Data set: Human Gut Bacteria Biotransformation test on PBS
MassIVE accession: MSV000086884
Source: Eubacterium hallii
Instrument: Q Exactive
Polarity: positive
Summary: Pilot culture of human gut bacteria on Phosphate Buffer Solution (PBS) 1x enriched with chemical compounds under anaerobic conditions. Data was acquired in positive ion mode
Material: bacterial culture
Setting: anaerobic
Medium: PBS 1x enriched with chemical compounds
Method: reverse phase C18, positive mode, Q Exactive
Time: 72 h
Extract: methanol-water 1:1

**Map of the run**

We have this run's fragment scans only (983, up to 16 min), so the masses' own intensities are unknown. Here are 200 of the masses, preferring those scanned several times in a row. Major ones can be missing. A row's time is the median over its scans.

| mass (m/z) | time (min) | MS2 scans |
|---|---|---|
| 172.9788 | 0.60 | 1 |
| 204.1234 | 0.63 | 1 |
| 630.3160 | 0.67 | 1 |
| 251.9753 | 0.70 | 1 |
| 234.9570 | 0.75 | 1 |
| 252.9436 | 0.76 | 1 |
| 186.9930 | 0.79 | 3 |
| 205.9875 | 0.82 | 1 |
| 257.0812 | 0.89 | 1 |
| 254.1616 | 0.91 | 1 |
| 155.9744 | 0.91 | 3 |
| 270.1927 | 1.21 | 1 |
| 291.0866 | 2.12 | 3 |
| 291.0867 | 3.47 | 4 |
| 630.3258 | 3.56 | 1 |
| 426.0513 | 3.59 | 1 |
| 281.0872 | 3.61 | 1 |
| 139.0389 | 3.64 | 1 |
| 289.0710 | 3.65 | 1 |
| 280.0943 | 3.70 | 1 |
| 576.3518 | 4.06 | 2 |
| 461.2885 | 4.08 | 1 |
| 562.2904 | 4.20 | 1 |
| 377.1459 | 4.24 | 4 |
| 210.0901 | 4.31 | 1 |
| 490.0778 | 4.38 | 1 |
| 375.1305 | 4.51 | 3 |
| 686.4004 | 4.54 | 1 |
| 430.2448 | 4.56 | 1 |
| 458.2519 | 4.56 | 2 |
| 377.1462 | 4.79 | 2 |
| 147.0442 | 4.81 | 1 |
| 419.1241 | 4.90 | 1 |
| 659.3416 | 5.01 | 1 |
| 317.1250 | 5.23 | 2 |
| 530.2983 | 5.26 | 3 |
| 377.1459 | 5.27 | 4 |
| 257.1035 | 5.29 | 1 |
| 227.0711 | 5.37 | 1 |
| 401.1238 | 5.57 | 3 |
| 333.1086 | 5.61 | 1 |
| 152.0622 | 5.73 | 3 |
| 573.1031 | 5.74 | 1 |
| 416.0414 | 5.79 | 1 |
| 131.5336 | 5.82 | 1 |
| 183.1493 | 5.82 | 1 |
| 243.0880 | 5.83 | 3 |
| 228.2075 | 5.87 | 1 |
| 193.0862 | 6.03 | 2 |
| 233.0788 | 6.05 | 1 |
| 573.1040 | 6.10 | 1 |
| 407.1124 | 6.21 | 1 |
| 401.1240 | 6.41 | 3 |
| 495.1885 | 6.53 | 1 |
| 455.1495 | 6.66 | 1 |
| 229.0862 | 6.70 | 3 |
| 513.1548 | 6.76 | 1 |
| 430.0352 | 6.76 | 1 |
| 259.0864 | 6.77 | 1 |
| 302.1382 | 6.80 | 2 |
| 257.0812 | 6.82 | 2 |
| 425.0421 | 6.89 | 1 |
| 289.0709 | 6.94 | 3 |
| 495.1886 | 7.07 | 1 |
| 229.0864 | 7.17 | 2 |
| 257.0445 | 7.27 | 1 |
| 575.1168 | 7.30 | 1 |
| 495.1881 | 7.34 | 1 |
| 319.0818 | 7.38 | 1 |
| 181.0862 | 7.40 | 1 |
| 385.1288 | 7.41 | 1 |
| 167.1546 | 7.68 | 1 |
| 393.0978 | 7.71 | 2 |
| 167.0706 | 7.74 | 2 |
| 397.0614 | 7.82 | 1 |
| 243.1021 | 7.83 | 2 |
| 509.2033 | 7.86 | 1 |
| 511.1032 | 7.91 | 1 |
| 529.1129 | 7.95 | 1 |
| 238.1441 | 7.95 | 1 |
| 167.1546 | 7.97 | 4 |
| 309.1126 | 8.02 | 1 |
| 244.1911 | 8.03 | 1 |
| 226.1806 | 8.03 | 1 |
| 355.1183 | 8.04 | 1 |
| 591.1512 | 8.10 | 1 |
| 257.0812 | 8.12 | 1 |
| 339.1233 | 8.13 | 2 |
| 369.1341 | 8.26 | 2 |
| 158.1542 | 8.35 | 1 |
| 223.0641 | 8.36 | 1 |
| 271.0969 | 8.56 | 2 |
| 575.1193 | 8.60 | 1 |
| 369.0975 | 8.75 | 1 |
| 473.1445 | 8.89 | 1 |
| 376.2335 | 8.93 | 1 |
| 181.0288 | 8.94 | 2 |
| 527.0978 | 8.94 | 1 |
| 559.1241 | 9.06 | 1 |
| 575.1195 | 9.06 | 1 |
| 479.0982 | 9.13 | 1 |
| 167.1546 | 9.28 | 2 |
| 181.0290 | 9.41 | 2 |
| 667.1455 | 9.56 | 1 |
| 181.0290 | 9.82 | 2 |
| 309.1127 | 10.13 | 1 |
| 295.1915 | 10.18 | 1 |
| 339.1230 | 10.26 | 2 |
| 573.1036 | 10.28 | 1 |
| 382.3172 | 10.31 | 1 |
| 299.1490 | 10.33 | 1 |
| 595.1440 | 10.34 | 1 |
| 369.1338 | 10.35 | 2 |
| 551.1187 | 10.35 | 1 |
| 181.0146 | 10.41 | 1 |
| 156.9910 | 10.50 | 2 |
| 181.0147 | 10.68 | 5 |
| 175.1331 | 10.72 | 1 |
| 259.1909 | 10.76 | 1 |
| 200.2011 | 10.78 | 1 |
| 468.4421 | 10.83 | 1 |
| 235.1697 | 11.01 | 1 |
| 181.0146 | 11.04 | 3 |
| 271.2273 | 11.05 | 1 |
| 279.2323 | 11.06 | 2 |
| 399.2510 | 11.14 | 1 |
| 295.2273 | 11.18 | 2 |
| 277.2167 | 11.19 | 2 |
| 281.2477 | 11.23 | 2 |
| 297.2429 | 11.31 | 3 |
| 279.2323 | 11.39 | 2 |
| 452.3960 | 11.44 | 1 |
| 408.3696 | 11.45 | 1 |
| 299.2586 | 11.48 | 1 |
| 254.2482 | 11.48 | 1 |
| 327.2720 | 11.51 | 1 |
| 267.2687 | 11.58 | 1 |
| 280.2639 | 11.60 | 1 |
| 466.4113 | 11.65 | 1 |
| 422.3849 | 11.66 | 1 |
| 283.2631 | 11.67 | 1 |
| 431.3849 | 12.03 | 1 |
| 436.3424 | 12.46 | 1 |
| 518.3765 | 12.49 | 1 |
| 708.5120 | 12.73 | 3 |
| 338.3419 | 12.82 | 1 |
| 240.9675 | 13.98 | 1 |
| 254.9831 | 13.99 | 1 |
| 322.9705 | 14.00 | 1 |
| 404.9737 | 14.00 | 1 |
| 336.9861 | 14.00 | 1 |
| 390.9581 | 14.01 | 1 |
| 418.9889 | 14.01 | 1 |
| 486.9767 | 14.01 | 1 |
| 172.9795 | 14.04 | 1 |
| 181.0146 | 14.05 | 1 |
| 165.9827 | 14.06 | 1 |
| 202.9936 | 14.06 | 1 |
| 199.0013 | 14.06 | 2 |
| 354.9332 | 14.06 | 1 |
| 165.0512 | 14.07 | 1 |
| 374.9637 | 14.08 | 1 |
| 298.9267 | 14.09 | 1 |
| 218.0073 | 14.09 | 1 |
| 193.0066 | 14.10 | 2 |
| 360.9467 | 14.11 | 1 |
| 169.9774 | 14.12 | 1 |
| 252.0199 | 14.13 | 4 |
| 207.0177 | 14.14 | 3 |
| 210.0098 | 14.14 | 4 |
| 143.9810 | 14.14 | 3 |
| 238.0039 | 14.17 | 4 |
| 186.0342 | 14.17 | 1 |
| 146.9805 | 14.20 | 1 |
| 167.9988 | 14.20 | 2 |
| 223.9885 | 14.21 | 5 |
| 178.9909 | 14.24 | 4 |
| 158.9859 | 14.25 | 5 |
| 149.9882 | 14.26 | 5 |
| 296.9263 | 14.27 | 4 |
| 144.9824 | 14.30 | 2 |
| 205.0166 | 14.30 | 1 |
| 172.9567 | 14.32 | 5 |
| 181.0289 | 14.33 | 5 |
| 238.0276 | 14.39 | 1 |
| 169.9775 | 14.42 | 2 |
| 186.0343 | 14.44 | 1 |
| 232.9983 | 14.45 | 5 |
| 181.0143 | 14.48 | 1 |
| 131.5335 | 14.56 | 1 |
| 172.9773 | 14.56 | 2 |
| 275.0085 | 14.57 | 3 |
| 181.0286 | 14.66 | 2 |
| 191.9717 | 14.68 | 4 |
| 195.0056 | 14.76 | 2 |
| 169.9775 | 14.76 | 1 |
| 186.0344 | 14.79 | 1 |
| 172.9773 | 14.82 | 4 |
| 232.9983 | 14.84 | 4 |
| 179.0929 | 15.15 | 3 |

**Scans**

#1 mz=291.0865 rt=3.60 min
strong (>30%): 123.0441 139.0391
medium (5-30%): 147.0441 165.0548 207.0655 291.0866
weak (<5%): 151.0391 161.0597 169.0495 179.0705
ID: Level 2: epicatechin | C15H14O6 | [M+H]+ | Oc1cc(O)c2c(c1)OC(c1ccc(O)c(O)c1)C(O)C2 Alternative with the same formula: 3`,4,4`,5,7-Pentahydroxyflavan (Oc1cc(O)c2c(c1)OC(c1ccc(O)c(O)c1)CC2O).
Peaks: m/z 123.0441 C7H7O2+; m/z 139.0391 C7H7O3+; m/z 147.0441 C9H7O2+; m/z 151.0391 C8H7O3+; m/z 161.0597 C10H9O2+; m/z 165.0548 C9H9O3+; m/z 169.0495 C8H9O4+; m/z 179.0705 C10H11O3+; m/z 207.0655 C11H11O4+ (C4H4O2 lost); m/z 291.0866 C15H15O6+ precursor

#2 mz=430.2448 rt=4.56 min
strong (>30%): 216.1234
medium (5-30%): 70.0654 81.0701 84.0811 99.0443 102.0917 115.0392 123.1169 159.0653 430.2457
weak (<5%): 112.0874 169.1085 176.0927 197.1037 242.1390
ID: [M+H]+ of C21H35NO8, probably COC(=O)CCC(=O)OCCN1C(C)(C)CC(OC(=O)CCC(=O)OC)CC1(C)C. (p = 0.77).
Peaks: m/z 70.0654 C4H8N+; m/z 81.0701 C6H9+; m/z 84.0811 C5H10N+ tetrahydropyridinium (piperidine type); m/z 99.0443 C5H7O2+; m/z 102.0917 C5H12NO+; m/z 115.0392 C5H7O3+ (*C(=O)CCC(=O)OC); m/z 123.1169 C9H15+; m/z 159.0653 C7H11O4+ (*CCOC(=O)CCC(=O)OC); m/z 216.1234 C10H18NO4+; m/z 430.2457 C21H36NO8+ precursor
Chance of each structure for C21H35NO8 [M+H]+: COC(=O)CCC(=O)OCCN1C(C)(C)CC(OC(=O)CCC(=O)OC)CC1(C)C (77%); something else (23%)

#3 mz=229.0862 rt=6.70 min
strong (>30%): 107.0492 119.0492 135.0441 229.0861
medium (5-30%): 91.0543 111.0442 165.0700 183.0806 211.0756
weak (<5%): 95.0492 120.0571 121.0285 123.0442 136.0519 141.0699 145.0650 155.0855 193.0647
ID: [M+H]+ of C14H12O3, probably O=C1C=C(C=Cc2ccc(O)cc2)C=C(O)C1. (p = 0.75). Class: Stilbenes.
Peaks: m/z 91.0543 C7H7+ benzyl/tropylium; m/z 107.0492 C7H7O+; m/z 111.0442 C6H7O2+ (*C1=CC(=O)CC(O)=C1); m/z 119.0492 C8H7O+ (*C=Cc1ccc(O)cc1); m/z 135.0441 C8H7O2+ (*C=CC1=CC(=O)CC(O)=C1); m/z 145.0650 C10H9O+ (C4H4O2 lost); m/z 165.0700 C13H9+ (CH2O2 + H2O lost); m/z 183.0806 C13H11O+ (CH2O2 lost); m/z 211.0756 C14H11O2+ (H2O lost); m/z 229.0861 C14H13O3+ precursor
Chance of each structure for C14H12O3 [M+H]+: O=C1C=C(C=Cc2ccc(O)cc2)C=C(O)C1 (75%); something else (25%)

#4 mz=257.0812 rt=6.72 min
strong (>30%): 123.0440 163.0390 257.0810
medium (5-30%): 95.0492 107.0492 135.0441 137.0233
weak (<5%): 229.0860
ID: [M+H]+, C15H12O4, c12ccc(O)cc1OCC(c1ccc(O)cc1)C2=O, Dihydrodaidzein [level 2].
Peaks: m/z 95.0492 C6H7O+ (*c1ccc(O)cc1); m/z 107.0492 C7H7O+; m/z 123.0440 C7H7O2+; m/z 135.0441 C8H7O2+; m/z 137.0233 C7H5O3+; m/z 163.0390 C9H7O3+ (*C1COc2cc(O)ccc2C1=O); m/z 229.0860 C14H13O3+ (CO lost); m/z 257.0810 C15H13O4+ precursor

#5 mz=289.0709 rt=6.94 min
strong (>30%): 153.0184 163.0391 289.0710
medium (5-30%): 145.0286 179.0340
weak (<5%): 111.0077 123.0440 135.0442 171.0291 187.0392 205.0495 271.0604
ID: Level 2: Eriodictyol | C15H12O6 | [M+H]+ | O=C1CC(c2ccc(O)c(O)c2)Oc2cc(O)cc(O)c21 Could also be O=C1c2cc(O)cc(O)c2OCC1c1ccc(O)c(O)c1.
Peaks: m/z 111.0077 C5H3O3+; m/z 123.0440 C7H7O2+; m/z 135.0442 C8H7O2+; m/z 145.0286 C9H5O2+; m/z 153.0184 C7H5O4+; m/z 163.0391 C9H7O3+; m/z 171.0291 C7H7O5+; m/z 179.0340 C9H7O4+; m/z 187.0392 C11H7O3+; m/z 205.0495 C11H9O4+ (C4H4O2 lost); m/z 271.0604 C15H11O5+ (H2O lost); m/z 289.0710 C15H13O6+ precursor

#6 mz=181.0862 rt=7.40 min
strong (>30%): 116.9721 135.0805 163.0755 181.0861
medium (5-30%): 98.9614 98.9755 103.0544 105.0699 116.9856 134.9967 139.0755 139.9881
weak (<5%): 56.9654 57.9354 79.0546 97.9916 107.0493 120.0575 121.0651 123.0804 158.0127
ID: Tentatively 1-acetyl-2,4-dimethoxybenzene, COc1ccc(C(C)=O)c(OC)c1 (C10H12O3, [M+H]+). (p = 0.61).
Peaks: m/z 103.0544 C8H7+ (C2H6O3 lost); m/z 105.0699 C8H9+ (C2H4O3 lost); m/z 135.0805 C9H11O+ (CH2O2 lost); m/z 139.0755 C8H11O2+ (C2H2O lost); m/z 163.0755 C10H11O2+ (H2O lost); m/z 181.0861 C10H13O3+ precursor
Chance of each structure for C10H12O3 [M+H]+: 1-acetyl-2,4-dimethoxybenzene, COc1ccc(C(C)=O)c(OC)c1 (61%); 2',6'-Dimethoxyacetophenone, COc1cccc(OC)c1C(C)=O (9%); COc1cc(C)c(C(C)=O)c(O)c1 (7%); 1-(2-hydroxy-6-methoxy-4-methylphenyl)ethan-1-one, COc1cc(C)cc(O)c1C(C)=O (3%); something else (20%)

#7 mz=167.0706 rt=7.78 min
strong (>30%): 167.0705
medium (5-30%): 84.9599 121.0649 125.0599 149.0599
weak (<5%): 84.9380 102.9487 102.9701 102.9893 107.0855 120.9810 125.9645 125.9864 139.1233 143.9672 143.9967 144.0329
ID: [M+H]+ of C9H10O3, probably Paeonol, COc1ccc(C(C)=O)c(O)c1. (p = 0.80). Class: Organooxygen compounds.
Peaks: m/z 121.0649 C8H9O+ (CH2O2 lost); m/z 125.0599 C7H9O2+ (C2H2O lost); m/z 149.0599 C9H9O2+ (H2O lost); m/z 167.0705 C9H11O3+ precursor
Chance of each structure for C9H10O3 [M+H]+: Paeonol, COc1ccc(C(C)=O)c(O)c1 (80%); 2'-Hydroxy-5'-methoxyacetophenone, COc1ccc(O)c(C(C)=O)c1 (5%); COc1cccc(O)c1C(C)=O (3%); something else (12%)

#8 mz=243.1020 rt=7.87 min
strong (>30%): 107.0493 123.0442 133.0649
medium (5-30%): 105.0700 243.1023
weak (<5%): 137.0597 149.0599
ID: Level 2: Equol | C15H14O3 | [M+H]+ | Oc1ccc(C2COc3cc(O)ccc3C2)cc1.
Peaks: m/z 105.0700 C8H9+; m/z 107.0493 C7H7O+ hydroxybenzyl; m/z 123.0442 C7H7O2+; m/z 133.0649 C9H9O+; m/z 137.0597 C8H9O2+; m/z 149.0599 C9H9O2+ (*C1COc2cc(O)ccc2C1); m/z 243.1023 C15H15O3+ precursor

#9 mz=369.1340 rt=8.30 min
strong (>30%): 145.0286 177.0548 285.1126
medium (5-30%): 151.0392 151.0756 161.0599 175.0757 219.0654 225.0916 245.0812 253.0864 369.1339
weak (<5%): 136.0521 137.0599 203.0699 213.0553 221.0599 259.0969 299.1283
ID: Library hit: curcumin; C21H20O6; [M+H]+; COc1cc(C=CC(=O)CC(=O)C=Cc2ccc(O)c(OC)c2)ccc1O. Could also be COc1ccc(C=CC(=O)CC(=O)C=Cc2cccc(O)c2OC)cc1O.
Peaks: m/z 137.0599 C8H9O2+; m/z 145.0286 C9H5O2+; m/z 151.0392 C8H7O3+; m/z 151.0756 C9H11O2+; m/z 161.0599 C10H9O2+; m/z 175.0757 C11H11O2+; m/z 177.0548 C10H9O3+; m/z 203.0699 C12H11O3+; m/z 213.0553 C13H9O3+; m/z 219.0654 C12H11O4+; m/z 221.0599 C15H9O2+; m/z 225.0916 C15H13O2+; m/z 245.0812 C14H13O4+; m/z 253.0864 C16H13O3+; m/z 259.0969 C15H15O4+; m/z 285.1126 C17H17O4+ (C4H4O2 lost); m/z 299.1283 C18H19O4+ (C3H2O2 lost); m/z 369.1339 C21H21O6+ precursor

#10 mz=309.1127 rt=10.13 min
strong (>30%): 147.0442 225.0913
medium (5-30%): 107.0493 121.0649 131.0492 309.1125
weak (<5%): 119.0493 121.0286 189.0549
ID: [M+H]+ of Bisdemethoxycurcumin (C19H16O4); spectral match. O=C(C=Cc1ccc(O)cc1)CC(=O)C=Cc1ccc(O)cc1 Ambiguous: 5-hydroxy-1,7-bis(4-hydroxyphenyl)hepta-1,4,6-trien-3-one (O=C(C=Cc1ccc(O)cc1)C=C(O)C=Cc1ccc(O)cc1) fits too.
Peaks: m/z 107.0493 C7H7O+; m/z 119.0493 C8H7O+; m/z 121.0286 C7H5O2+; m/z 121.0649 C8H9O+; m/z 131.0492 C9H7O+; m/z 147.0442 C9H7O2+; m/z 189.0549 C11H9O3+; m/z 225.0913 C15H13O2+ (C4H4O2 lost); m/z 309.1125 C19H17O4+ precursor

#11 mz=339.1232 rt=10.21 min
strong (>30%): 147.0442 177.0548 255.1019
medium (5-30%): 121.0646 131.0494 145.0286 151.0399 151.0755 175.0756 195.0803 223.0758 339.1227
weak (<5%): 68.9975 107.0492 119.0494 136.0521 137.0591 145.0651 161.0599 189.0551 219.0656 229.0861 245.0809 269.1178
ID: C20H18O5, seen as [M+H]+. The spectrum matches Demethoxycurcumin, COc1cc(C=CC(=O)CC(=O)C=Cc2ccc(O)cc2)ccc1O (MSI level 2).
Peaks: m/z 68.9975 C3HO2+; m/z 107.0492 C7H7O+; m/z 119.0494 C8H7O+ (*C=Cc1ccc(O)cc1); m/z 121.0646 C8H9O+ (*C=Cc1ccc(O)cc1); m/z 131.0494 C9H7O+; m/z 137.0591 C8H9O2+; m/z 145.0286 C9H5O2+; m/z 145.0651 C10H9O+; m/z 147.0442 C9H7O2+ coumaroyl acylium; m/z 151.0399 C8H7O3+; m/z 151.0755 C9H11O2+; m/z 161.0599 C10H9O2+ (*CC(=O)C=Cc1ccc(O)cc1); m/z 175.0756 C11H11O2+; m/z 177.0548 C10H9O3+ feruloyl acylium; m/z 189.0551 C11H9O3+; m/z 195.0803 C14H11O+; m/z 219.0656 C12H11O4+ (*C(=O)CC(=O)C=Cc1ccc(O)c(OC)c1); m/z 223.0758 C15H11O2+; m/z 229.0861 C14H13O3+; m/z 255.1019 C16H15O3+ (C4H4O2 lost); m/z 269.1178 C17H17O3+ (C3H2O2 lost); m/z 339.1227 C20H19O5+ precursor

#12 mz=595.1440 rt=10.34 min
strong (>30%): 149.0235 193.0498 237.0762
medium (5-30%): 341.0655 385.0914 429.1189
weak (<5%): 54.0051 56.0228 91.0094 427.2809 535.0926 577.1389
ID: Tentatively O=C(O)c1ccc(C(=O)OCCOC(=O)c2ccc(C(=O)OCCOC(=O)c3ccc(C(=O)OCCO)cc3)cc2)cc1 (C30H26O13, [M+H]+). (p = 0.58).
Peaks: m/z 149.0235 C8H5O3+; m/z 193.0498 C10H9O4+; m/z 237.0762 C12H13O5+; m/z 341.0655 C18H13O7+; m/z 385.0914 C20H17O8+; m/z 429.1189 C22H21O9+
Chance of each structure for C30H26O13 [M+H]+: O=C(O)c1ccc(C(=O)OCCOC(=O)c2ccc(C(=O)OCCOC(=O)c3ccc(C(=O)OCCO)cc3)cc2)cc1 (58%); something else (42%)

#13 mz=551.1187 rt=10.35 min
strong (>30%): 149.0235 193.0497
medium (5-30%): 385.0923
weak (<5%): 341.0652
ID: [M+H]+ of C28H22O12, probably O=C(O)c1ccc(C(=O)OCCOC(=O)c2ccc(C(=O)OCCOC(=O)c3ccc(C(=O)O)cc3)cc2)cc1. (p = 0.74).
Peaks: m/z 149.0235 C8H5O3+ (*C(=O)c1ccc(C(=O)O)cc1); m/z 193.0497 C10H9O4+ (*CCOC(=O)c1ccc(C(=O)O)cc1); m/z 385.0923 C20H17O8+ (*CCOC(=O)c1ccc(C(=O)OCCOC(=O)c2ccc(C(=O)O)cc2)cc1)
Chance of each structure for C28H22O12 [M+H]+: O=C(O)c1ccc(C(=O)OCCOC(=O)c2ccc(C(=O)OCCOC(=O)c3ccc(C(=O)O)cc3)cc2)cc1 (74%); something else (26%)

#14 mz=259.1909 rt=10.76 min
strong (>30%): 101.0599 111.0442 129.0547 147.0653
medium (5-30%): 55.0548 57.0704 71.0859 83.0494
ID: Likely Mono(2-ethylhexyl) adipate, CCCCC(CC)COC(=O)CCCCC(=O)O or a close isomer (C14H26O4, [M+H]+). (p = 0.83).
Peaks: m/z 55.0548 C4H7+; m/z 57.0704 C4H9+; m/z 71.0859 C5H11+; m/z 83.0494 C5H7O+; m/z 101.0599 C5H9O2+; m/z 111.0442 C6H7O2+; m/z 129.0547 C6H9O3+; m/z 147.0653 C6H11O4+
Chance of each structure for C14H26O4 [M+H]+: Mono(2-ethylhexyl) adipate, CCCCC(CC)COC(=O)CCCCC(=O)O (40%); Diisobutyl adipate, CC(C)COC(=O)CCCCC(=O)OCC(C)C (4%); something else (56%)

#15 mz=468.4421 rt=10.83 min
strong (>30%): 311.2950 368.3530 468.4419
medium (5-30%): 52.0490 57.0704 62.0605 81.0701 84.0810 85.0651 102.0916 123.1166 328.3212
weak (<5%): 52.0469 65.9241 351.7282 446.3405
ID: Likely CCCCCCCCCCCCCCCCCC(=O)OCCN1C(C)(C)CC(O)CC1(C)C or a close isomer (C29H57NO3, [M+H]+). (p = 0.72).
Peaks: m/z 57.0704 C4H9+; m/z 62.0605 C2H8NO+; m/z 81.0701 C6H9+; m/z 84.0810 C5H10N+; m/z 85.0651 C5H9O+; m/z 102.0916 C5H12NO+; m/z 123.1166 C9H15+; m/z 311.2950 C20H39O2+; m/z 328.3212 C20H42NO2+; m/z 368.3530 C23H46NO2+; m/z 468.4419 C29H58NO3+ precursor

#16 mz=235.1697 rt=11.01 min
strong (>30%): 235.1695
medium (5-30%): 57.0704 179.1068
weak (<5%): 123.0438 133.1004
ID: [M+H]+ of C15H22O2, probably 3,5-Ditert-butyl-4-hydroxybenzaldehyde, CC(C)(C)c1cc(C=O)cc(C(C)(C)C)c1O. (p = 0.88).
Peaks: m/z 57.0704 C4H9+ (*C(C)(C)C); m/z 123.0438 C7H7O2+; m/z 179.1068 C11H15O2+ (*c1cc(C=O)cc(C(C)(C)C)c1O); m/z 235.1695 C15H23O2+ precursor
Chance of each structure for C15H22O2 [M+H]+: 3,5-Ditert-butyl-4-hydroxybenzaldehyde, CC(C)(C)c1cc(C=O)cc(C(C)(C)C)c1O (88%); 3,5-Di-tert-butylsalicylaldehyde, CC(C)(C)c1cc(C=O)c(O)c(C(C)(C)C)c1 (6%); something else (6%)

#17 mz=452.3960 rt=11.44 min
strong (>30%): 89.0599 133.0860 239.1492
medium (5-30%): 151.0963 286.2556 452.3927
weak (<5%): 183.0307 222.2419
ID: Likely CCCCCCCCCCCCCCOCCOCCOCCOCCOCCO or a close isomer (C24H50O6, [M+NH4]+). (p = 0.74).
Peaks: m/z 151.0963 C6H15O4+; m/z 239.1492 C10H23O6+; m/z 452.3927 C24H54NO6+ precursor

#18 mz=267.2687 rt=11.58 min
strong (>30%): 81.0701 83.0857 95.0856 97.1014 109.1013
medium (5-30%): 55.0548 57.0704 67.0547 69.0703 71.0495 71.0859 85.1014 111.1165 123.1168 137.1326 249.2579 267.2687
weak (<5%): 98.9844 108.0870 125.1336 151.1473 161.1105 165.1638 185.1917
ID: A weak lead: FOH 18:2, C18H34O, [M+H]+. (p = 0.53).
Peaks: m/z 55.0548 C4H7+; m/z 57.0704 C4H9+; m/z 67.0547 C5H7+; m/z 69.0703 C5H9+; m/z 71.0495 C4H7O+; m/z 71.0859 C5H11+; m/z 81.0701 C6H9+; m/z 83.0857 C6H11+; m/z 85.1014 C6H13+; m/z 95.0856 C7H11+; m/z 97.1014 C7H13+; m/z 109.1013 C8H13+; m/z 111.1165 C8H15+; m/z 123.1168 C9H15+; m/z 137.1326 C10H17+; m/z 249.2579 C18H33+ (H2O lost); m/z 267.2687 C18H35O+ precursor

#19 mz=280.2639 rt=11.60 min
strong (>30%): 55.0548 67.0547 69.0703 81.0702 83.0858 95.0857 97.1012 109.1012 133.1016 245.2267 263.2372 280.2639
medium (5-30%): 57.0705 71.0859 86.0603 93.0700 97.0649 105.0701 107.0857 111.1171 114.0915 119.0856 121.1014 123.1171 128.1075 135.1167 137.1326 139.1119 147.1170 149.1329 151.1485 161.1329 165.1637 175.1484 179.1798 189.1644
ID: A weak lead: FA 18:2 amide, C18H33NO, [M+H]+. (p = 0.66).
Peaks: m/z 55.0548 C4H7+; m/z 57.0705 C4H9+; m/z 67.0547 C5H7+; m/z 69.0703 C5H9+; m/z 71.0859 C5H11+; m/z 81.0702 C6H9+; m/z 83.0858 C6H11+; m/z 86.0603 C4H8NO+; m/z 93.0700 C7H9+; m/z 95.0857 C7H11+; m/z 97.0649 C6H9O+; m/z 97.1012 C7H13+; m/z 105.0701 C8H9+; m/z 107.0857 C8H11+; m/z 109.1012 C8H13+; m/z 111.1171 C8H15+; m/z 114.0915 C6H12NO+; m/z 119.0856 C9H11+; m/z 121.1014 C9H13+; m/z 123.1171 C9H15+; m/z 128.1075 C7H14NO+; m/z 133.1016 C10H13+; m/z 135.1167 C10H15+; m/z 137.1326 C10H17+; m/z 139.1119 C9H15O+; m/z 147.1170 C11H15+; m/z 149.1329 C11H17+; m/z 151.1485 C11H19+; m/z 165.1637 C12H21+; m/z 179.1798 C13H23+; m/z 245.2267 C18H29+ (H2O + NH3 lost); m/z 263.2372 C18H31O+ (NH3 lost); m/z 280.2639 C18H34NO+ precursor

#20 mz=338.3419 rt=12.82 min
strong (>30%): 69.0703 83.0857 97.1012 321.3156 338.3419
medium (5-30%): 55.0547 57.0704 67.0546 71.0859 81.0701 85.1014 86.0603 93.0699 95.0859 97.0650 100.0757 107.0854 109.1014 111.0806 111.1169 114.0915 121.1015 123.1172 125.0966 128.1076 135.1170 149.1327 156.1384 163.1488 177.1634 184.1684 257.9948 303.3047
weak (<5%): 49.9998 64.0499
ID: Lipid FA 22:1 amide (C22H43NO, [M+H]+), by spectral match. Double-bond position and branching are not determined.
Peaks: m/z 55.0547 C4H7+; m/z 57.0704 C4H9+; m/z 67.0546 C5H7+; m/z 69.0703 C5H9+; m/z 71.0859 C5H11+; m/z 81.0701 C6H9+; m/z 83.0857 C6H11+; m/z 85.1014 C6H13+; m/z 86.0603 C4H8NO+; m/z 93.0699 C7H9+; m/z 95.0859 C7H11+; m/z 97.0650 C6H9O+; m/z 97.1012 C7H13+; m/z 100.0757 C5H10NO+; m/z 107.0854 C8H11+; m/z 109.1014 C8H13+; m/z 111.0806 C7H11O+; m/z 111.1169 C8H15+; m/z 114.0915 C6H12NO+; m/z 121.1015 C9H13+; m/z 123.1172 C9H15+; m/z 125.0966 C8H13O+; m/z 128.1076 C7H14NO+; m/z 135.1170 C10H15+; m/z 149.1327 C11H17+; m/z 156.1384 C9H18NO+; m/z 163.1488 C12H19+; m/z 177.1634 C13H21+; m/z 303.3047 C22H39+ (H2O + NH3 lost); m/z 321.3156 C22H41O+ (NH3 lost); m/z 338.3419 C22H44NO+ precursor

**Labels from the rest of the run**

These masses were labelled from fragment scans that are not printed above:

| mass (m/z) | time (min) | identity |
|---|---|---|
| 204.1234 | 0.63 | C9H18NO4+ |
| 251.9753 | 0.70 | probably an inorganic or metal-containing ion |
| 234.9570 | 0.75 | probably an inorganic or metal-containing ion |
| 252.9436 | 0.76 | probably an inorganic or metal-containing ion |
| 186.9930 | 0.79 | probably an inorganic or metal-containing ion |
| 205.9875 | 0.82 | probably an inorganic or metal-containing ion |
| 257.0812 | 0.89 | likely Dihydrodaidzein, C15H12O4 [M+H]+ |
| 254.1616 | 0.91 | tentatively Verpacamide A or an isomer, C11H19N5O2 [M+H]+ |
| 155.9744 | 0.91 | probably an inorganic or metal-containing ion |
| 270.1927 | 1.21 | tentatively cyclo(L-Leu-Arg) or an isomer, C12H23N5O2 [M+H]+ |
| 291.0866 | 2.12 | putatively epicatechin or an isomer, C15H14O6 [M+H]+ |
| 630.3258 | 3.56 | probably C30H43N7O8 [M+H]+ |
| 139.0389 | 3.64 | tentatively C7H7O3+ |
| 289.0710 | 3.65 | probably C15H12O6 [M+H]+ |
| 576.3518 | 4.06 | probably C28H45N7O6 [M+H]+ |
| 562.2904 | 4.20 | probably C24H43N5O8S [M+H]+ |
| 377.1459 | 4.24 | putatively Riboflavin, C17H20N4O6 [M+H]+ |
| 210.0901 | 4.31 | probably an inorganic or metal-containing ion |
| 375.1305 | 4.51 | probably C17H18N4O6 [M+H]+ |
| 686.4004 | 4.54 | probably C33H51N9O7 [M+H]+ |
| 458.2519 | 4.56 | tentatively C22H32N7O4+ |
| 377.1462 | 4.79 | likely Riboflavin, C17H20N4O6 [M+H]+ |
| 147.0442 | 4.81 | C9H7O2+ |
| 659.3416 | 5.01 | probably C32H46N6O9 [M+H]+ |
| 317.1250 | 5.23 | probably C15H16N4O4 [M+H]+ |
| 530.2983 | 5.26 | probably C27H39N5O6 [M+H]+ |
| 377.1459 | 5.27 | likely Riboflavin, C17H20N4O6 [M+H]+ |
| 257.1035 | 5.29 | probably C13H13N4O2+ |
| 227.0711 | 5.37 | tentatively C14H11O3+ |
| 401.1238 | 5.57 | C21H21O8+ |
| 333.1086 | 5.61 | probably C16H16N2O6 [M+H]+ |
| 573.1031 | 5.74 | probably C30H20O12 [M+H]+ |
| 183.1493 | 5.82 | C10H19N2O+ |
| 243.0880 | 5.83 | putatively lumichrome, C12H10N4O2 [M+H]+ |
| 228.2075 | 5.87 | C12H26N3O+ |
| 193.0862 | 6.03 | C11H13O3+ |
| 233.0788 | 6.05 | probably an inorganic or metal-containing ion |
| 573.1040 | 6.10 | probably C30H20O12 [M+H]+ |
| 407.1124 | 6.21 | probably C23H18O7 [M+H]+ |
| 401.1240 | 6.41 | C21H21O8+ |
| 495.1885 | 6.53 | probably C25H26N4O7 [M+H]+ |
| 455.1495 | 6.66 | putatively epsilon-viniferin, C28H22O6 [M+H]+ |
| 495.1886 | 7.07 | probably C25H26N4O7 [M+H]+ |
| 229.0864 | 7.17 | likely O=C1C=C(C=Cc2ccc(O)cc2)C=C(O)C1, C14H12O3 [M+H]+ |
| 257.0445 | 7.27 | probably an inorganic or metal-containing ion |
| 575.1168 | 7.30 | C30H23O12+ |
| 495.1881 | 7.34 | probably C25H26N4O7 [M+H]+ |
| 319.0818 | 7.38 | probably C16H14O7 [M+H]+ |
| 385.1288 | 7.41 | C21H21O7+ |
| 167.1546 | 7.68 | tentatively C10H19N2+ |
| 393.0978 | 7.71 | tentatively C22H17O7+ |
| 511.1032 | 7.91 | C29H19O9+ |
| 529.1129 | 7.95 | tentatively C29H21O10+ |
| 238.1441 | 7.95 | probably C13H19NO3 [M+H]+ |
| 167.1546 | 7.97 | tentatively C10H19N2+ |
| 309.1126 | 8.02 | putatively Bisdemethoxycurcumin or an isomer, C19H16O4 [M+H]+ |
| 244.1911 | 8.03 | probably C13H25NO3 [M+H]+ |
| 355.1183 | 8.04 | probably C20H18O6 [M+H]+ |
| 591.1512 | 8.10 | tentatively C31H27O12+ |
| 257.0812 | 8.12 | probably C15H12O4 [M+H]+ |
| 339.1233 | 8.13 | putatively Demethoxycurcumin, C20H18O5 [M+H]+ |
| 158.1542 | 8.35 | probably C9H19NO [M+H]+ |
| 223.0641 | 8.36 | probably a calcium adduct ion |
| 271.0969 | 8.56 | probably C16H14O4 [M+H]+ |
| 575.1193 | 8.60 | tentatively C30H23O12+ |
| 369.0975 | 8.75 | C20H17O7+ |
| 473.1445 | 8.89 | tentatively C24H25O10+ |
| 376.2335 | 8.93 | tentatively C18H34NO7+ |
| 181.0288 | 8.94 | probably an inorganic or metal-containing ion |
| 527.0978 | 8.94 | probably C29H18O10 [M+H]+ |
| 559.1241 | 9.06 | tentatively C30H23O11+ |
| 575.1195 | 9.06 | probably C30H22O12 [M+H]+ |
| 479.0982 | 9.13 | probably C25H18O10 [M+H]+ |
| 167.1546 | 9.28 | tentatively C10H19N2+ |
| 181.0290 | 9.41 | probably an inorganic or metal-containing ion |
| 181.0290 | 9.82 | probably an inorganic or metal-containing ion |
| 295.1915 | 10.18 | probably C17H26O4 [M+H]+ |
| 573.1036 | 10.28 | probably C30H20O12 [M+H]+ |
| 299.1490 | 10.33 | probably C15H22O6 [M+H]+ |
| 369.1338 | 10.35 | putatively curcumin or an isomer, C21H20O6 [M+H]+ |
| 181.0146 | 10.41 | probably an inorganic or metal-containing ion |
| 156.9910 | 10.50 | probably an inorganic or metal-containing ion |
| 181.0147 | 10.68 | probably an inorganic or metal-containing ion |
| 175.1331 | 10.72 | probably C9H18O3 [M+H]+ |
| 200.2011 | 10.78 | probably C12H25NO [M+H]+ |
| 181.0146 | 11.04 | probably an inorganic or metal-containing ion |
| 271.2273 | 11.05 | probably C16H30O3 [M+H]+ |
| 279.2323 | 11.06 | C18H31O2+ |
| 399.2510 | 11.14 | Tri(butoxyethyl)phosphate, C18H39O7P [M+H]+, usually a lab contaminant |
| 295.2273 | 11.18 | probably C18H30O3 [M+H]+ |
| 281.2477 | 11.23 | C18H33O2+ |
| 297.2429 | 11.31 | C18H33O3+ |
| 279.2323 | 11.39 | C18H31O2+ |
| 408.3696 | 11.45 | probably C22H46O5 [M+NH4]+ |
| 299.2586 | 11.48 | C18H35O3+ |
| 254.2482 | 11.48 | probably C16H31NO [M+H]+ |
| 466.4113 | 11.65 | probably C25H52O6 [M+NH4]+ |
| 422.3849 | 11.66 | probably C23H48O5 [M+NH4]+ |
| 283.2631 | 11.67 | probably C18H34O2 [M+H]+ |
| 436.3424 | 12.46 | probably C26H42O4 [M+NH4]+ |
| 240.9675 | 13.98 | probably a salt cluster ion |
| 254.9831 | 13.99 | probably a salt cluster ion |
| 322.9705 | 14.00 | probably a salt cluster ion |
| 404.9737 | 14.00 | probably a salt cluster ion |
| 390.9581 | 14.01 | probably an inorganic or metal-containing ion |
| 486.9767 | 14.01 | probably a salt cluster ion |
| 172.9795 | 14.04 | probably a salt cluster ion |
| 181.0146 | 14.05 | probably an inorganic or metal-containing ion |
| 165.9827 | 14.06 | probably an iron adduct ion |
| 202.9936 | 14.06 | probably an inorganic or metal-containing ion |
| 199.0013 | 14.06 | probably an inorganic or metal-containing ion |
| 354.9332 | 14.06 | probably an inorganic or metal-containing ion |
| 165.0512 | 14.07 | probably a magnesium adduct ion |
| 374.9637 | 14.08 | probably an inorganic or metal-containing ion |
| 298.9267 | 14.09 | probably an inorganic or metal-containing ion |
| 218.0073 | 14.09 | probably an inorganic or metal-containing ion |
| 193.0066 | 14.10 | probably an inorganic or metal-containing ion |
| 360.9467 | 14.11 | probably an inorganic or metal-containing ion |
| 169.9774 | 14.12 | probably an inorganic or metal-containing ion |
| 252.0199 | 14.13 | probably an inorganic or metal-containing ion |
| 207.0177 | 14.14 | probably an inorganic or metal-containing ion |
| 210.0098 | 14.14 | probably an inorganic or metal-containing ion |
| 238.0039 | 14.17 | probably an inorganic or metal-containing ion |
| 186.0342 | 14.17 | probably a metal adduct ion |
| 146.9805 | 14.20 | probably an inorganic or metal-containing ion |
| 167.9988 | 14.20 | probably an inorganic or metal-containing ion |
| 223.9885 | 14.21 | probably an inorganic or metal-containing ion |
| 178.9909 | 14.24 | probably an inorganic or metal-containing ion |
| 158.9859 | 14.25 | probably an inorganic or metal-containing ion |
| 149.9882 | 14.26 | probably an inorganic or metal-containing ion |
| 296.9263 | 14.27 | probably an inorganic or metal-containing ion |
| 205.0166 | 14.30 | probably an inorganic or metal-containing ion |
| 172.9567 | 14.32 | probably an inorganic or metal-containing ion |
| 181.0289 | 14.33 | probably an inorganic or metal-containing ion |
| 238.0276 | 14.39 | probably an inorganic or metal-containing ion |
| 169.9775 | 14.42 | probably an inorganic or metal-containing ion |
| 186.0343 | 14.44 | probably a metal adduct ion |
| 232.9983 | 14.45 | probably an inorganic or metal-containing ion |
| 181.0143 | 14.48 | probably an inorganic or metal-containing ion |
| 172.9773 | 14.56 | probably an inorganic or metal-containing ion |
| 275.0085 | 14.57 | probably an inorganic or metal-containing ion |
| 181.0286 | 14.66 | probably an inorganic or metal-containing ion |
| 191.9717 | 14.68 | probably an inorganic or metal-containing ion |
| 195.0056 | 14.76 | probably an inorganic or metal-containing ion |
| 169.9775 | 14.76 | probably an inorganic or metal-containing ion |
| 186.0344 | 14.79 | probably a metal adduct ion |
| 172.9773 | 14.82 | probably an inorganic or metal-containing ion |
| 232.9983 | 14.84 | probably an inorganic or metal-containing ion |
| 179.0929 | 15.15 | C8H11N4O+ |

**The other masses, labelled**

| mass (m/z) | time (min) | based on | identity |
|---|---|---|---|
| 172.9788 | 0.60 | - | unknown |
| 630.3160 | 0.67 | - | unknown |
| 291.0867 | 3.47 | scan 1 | putatively epicatechin or an isomer, C15H14O6 [M+H]+ |
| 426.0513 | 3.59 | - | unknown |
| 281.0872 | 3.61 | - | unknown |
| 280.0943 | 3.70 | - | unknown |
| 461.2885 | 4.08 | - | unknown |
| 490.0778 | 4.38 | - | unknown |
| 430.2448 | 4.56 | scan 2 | likely COC(=O)CCC(=O)OCCN1C(C)(C)CC(OC(=O)CCC(=O)OC)CC1(C)C, C21H35NO8 [M+H]+, usually a lab contaminant |
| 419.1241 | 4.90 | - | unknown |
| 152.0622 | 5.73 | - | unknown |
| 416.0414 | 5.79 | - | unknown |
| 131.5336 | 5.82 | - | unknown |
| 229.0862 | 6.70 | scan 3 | likely O=C1C=C(C=Cc2ccc(O)cc2)C=C(O)C1, C14H12O3 [M+H]+ |
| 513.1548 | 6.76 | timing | probably [2M+H]+ of the molecule that gives 257.0812 (putatively Dihydrodaidzein) |
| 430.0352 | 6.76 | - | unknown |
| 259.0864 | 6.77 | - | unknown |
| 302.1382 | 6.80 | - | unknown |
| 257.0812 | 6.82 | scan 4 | putatively Dihydrodaidzein, C15H12O4 [M+H]+ |
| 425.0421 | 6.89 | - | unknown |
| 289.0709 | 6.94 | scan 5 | putatively Eriodictyol or an isomer, C15H12O6 [M+H]+ |
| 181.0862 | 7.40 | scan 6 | tentatively 1-acetyl-2,4-dimethoxybenzene, C10H12O3 [M+H]+ |
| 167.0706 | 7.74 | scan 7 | likely Paeonol, C9H10O3 [M+H]+ |
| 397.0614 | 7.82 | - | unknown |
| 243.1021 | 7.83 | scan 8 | putatively Equol, C15H14O3 [M+H]+ |
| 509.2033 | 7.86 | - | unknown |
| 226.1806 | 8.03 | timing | probably [M+H-H2O]+ of the molecule that gives 244.1911 (C13H25NO3) |
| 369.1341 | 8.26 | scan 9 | putatively curcumin or an isomer, C21H20O6 [M+H]+ |
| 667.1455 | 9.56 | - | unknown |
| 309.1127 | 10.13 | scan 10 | putatively Bisdemethoxycurcumin or an isomer, C19H16O4 [M+H]+ |
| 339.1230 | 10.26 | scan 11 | putatively Demethoxycurcumin, C20H18O5 [M+H]+ |
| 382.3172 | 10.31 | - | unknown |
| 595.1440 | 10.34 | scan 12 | tentatively O=C(O)c1ccc(C(=O)OCCOC(=O)c2ccc(C(=O)OCCOC(=O)c3ccc(C(=O)OCCO)cc3)cc2)cc1, C30H26O13 [M+H]+, usually a lab contaminant |
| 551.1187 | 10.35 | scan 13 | likely O=C(O)c1ccc(C(=O)OCCOC(=O)c2ccc(C(=O)OCCOC(=O)c3ccc(C(=O)O)cc3)cc2)cc1, C28H22O12 [M+H]+, usually a lab contaminant |
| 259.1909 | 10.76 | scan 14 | likely Mono(2-ethylhexyl) adipate or an isomer, C14H26O4 [M+H]+, usually a lab contaminant |
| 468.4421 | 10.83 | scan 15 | likely CCCCCCCCCCCCCCCCCC(=O)OCCN1C(C)(C)CC(O)CC1(C)C or an isomer, C29H57NO3 [M+H]+, usually a lab contaminant |
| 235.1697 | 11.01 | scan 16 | likely 3,5-Ditert-butyl-4-hydroxybenzaldehyde, C15H22O2 [M+H]+, usually a lab contaminant |
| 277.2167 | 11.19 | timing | probably [M+H-H2O]+ of the molecule that gives 295.2273 (C18H30O3) |
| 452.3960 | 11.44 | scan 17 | likely CCCCCCCCCCCCCCOCCOCCOCCOCCOCCO or an isomer, C24H50O6 [M+NH4]+, usually a lab contaminant |
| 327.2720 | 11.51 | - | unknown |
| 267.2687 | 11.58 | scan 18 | tentatively FOH 18:2, C18H34O [M+H]+ |
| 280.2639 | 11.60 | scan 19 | tentatively FA 18:2 amide, C18H33NO [M+H]+ |
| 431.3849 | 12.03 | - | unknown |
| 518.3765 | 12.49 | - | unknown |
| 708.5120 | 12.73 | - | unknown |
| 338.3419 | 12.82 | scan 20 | putatively FA 22:1 amide, C22H43NO [M+H]+, usually a lab contaminant |
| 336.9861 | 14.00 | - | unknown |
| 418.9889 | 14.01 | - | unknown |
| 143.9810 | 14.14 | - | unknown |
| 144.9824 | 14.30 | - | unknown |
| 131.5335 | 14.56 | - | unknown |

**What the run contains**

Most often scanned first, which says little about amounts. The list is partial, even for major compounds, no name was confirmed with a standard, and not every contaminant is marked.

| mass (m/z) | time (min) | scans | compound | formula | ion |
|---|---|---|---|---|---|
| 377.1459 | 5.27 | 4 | likely Riboflavin | C17H20N4O6 | [M+H]+ |
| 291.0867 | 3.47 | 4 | putatively epicatechin or an isomer | C15H14O6 | [M+H]+ |
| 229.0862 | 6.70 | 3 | likely O=C1C=C(C=Cc2ccc(O)cc2)C=C(O)C1 | C14H12O3 | [M+H]+ |
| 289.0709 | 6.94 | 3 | putatively Eriodictyol or an isomer | C15H12O6 | [M+H]+ |
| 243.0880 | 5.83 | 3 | putatively lumichrome | C12H10N4O2 | [M+H]+ |
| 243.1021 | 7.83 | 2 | putatively Equol | C15H14O3 | [M+H]+ |
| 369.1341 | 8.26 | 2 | putatively curcumin or an isomer | C21H20O6 | [M+H]+ |
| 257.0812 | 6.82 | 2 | putatively Dihydrodaidzein | C15H12O4 | [M+H]+ |
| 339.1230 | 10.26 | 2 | putatively Demethoxycurcumin | C20H18O5 | [M+H]+ |
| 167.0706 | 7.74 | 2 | likely Paeonol | C9H10O3 | [M+H]+ |
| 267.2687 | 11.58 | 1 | tentatively FOH 18:2 | C18H34O | [M+H]+ |
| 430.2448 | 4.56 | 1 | likely COC(=O)CCC(=O)OCCN1C(C)(C)CC(OC(=O)CCC(=O)OC)CC1(C)C, usually a lab contaminant | C21H35NO8 | [M+H]+ |
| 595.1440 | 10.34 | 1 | tentatively O=C(O)c1ccc(C(=O)OCCOC(=O)c2ccc(C(=O)OCCOC(=O)c3ccc(C(=O)OCCO)cc3)cc2)cc1, usually a lab contaminant | C30H26O13 | [M+H]+ |
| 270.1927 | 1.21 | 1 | tentatively cyclo(L-Leu-Arg) or an isomer | C12H23N5O2 | [M+H]+ |
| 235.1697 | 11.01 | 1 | likely 3,5-Ditert-butyl-4-hydroxybenzaldehyde, usually a lab contaminant | C15H22O2 | [M+H]+ |
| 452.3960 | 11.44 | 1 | likely CCCCCCCCCCCCCCOCCOCCOCCOCCOCCO or an isomer, usually a lab contaminant | C24H50O6 | [M+NH4]+ |
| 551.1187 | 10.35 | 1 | likely O=C(O)c1ccc(C(=O)OCCOC(=O)c2ccc(C(=O)OCCOC(=O)c3ccc(C(=O)O)cc3)cc2)cc1, usually a lab contaminant | C28H22O12 | [M+H]+ |
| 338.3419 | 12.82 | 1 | putatively FA 22:1 amide, usually a lab contaminant | C22H43NO | [M+H]+ |
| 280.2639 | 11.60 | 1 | tentatively FA 18:2 amide | C18H33NO | [M+H]+ |
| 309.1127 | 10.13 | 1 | putatively Bisdemethoxycurcumin or an isomer | C19H16O4 | [M+H]+ |
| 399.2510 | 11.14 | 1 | Tri(butoxyethyl)phosphate, usually a lab contaminant | C18H39O7P | [M+H]+ |
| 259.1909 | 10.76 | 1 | likely Mono(2-ethylhexyl) adipate or an isomer, usually a lab contaminant | C14H26O4 | [M+H]+ |
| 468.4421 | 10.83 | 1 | likely CCCCCCCCCCCCCCCCCC(=O)OCCN1C(C)(C)CC(O)CC1(C)C or an isomer, usually a lab contaminant | C29H57NO3 | [M+H]+ |
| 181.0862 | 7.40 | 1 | tentatively 1-acetyl-2,4-dimethoxybenzene | C10H12O3 | [M+H]+ |
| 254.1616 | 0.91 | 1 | tentatively Verpacamide A or an isomer | C11H19N5O2 | [M+H]+ |
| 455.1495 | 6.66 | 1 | putatively epsilon-viniferin | C28H22O6 | [M+H]+ |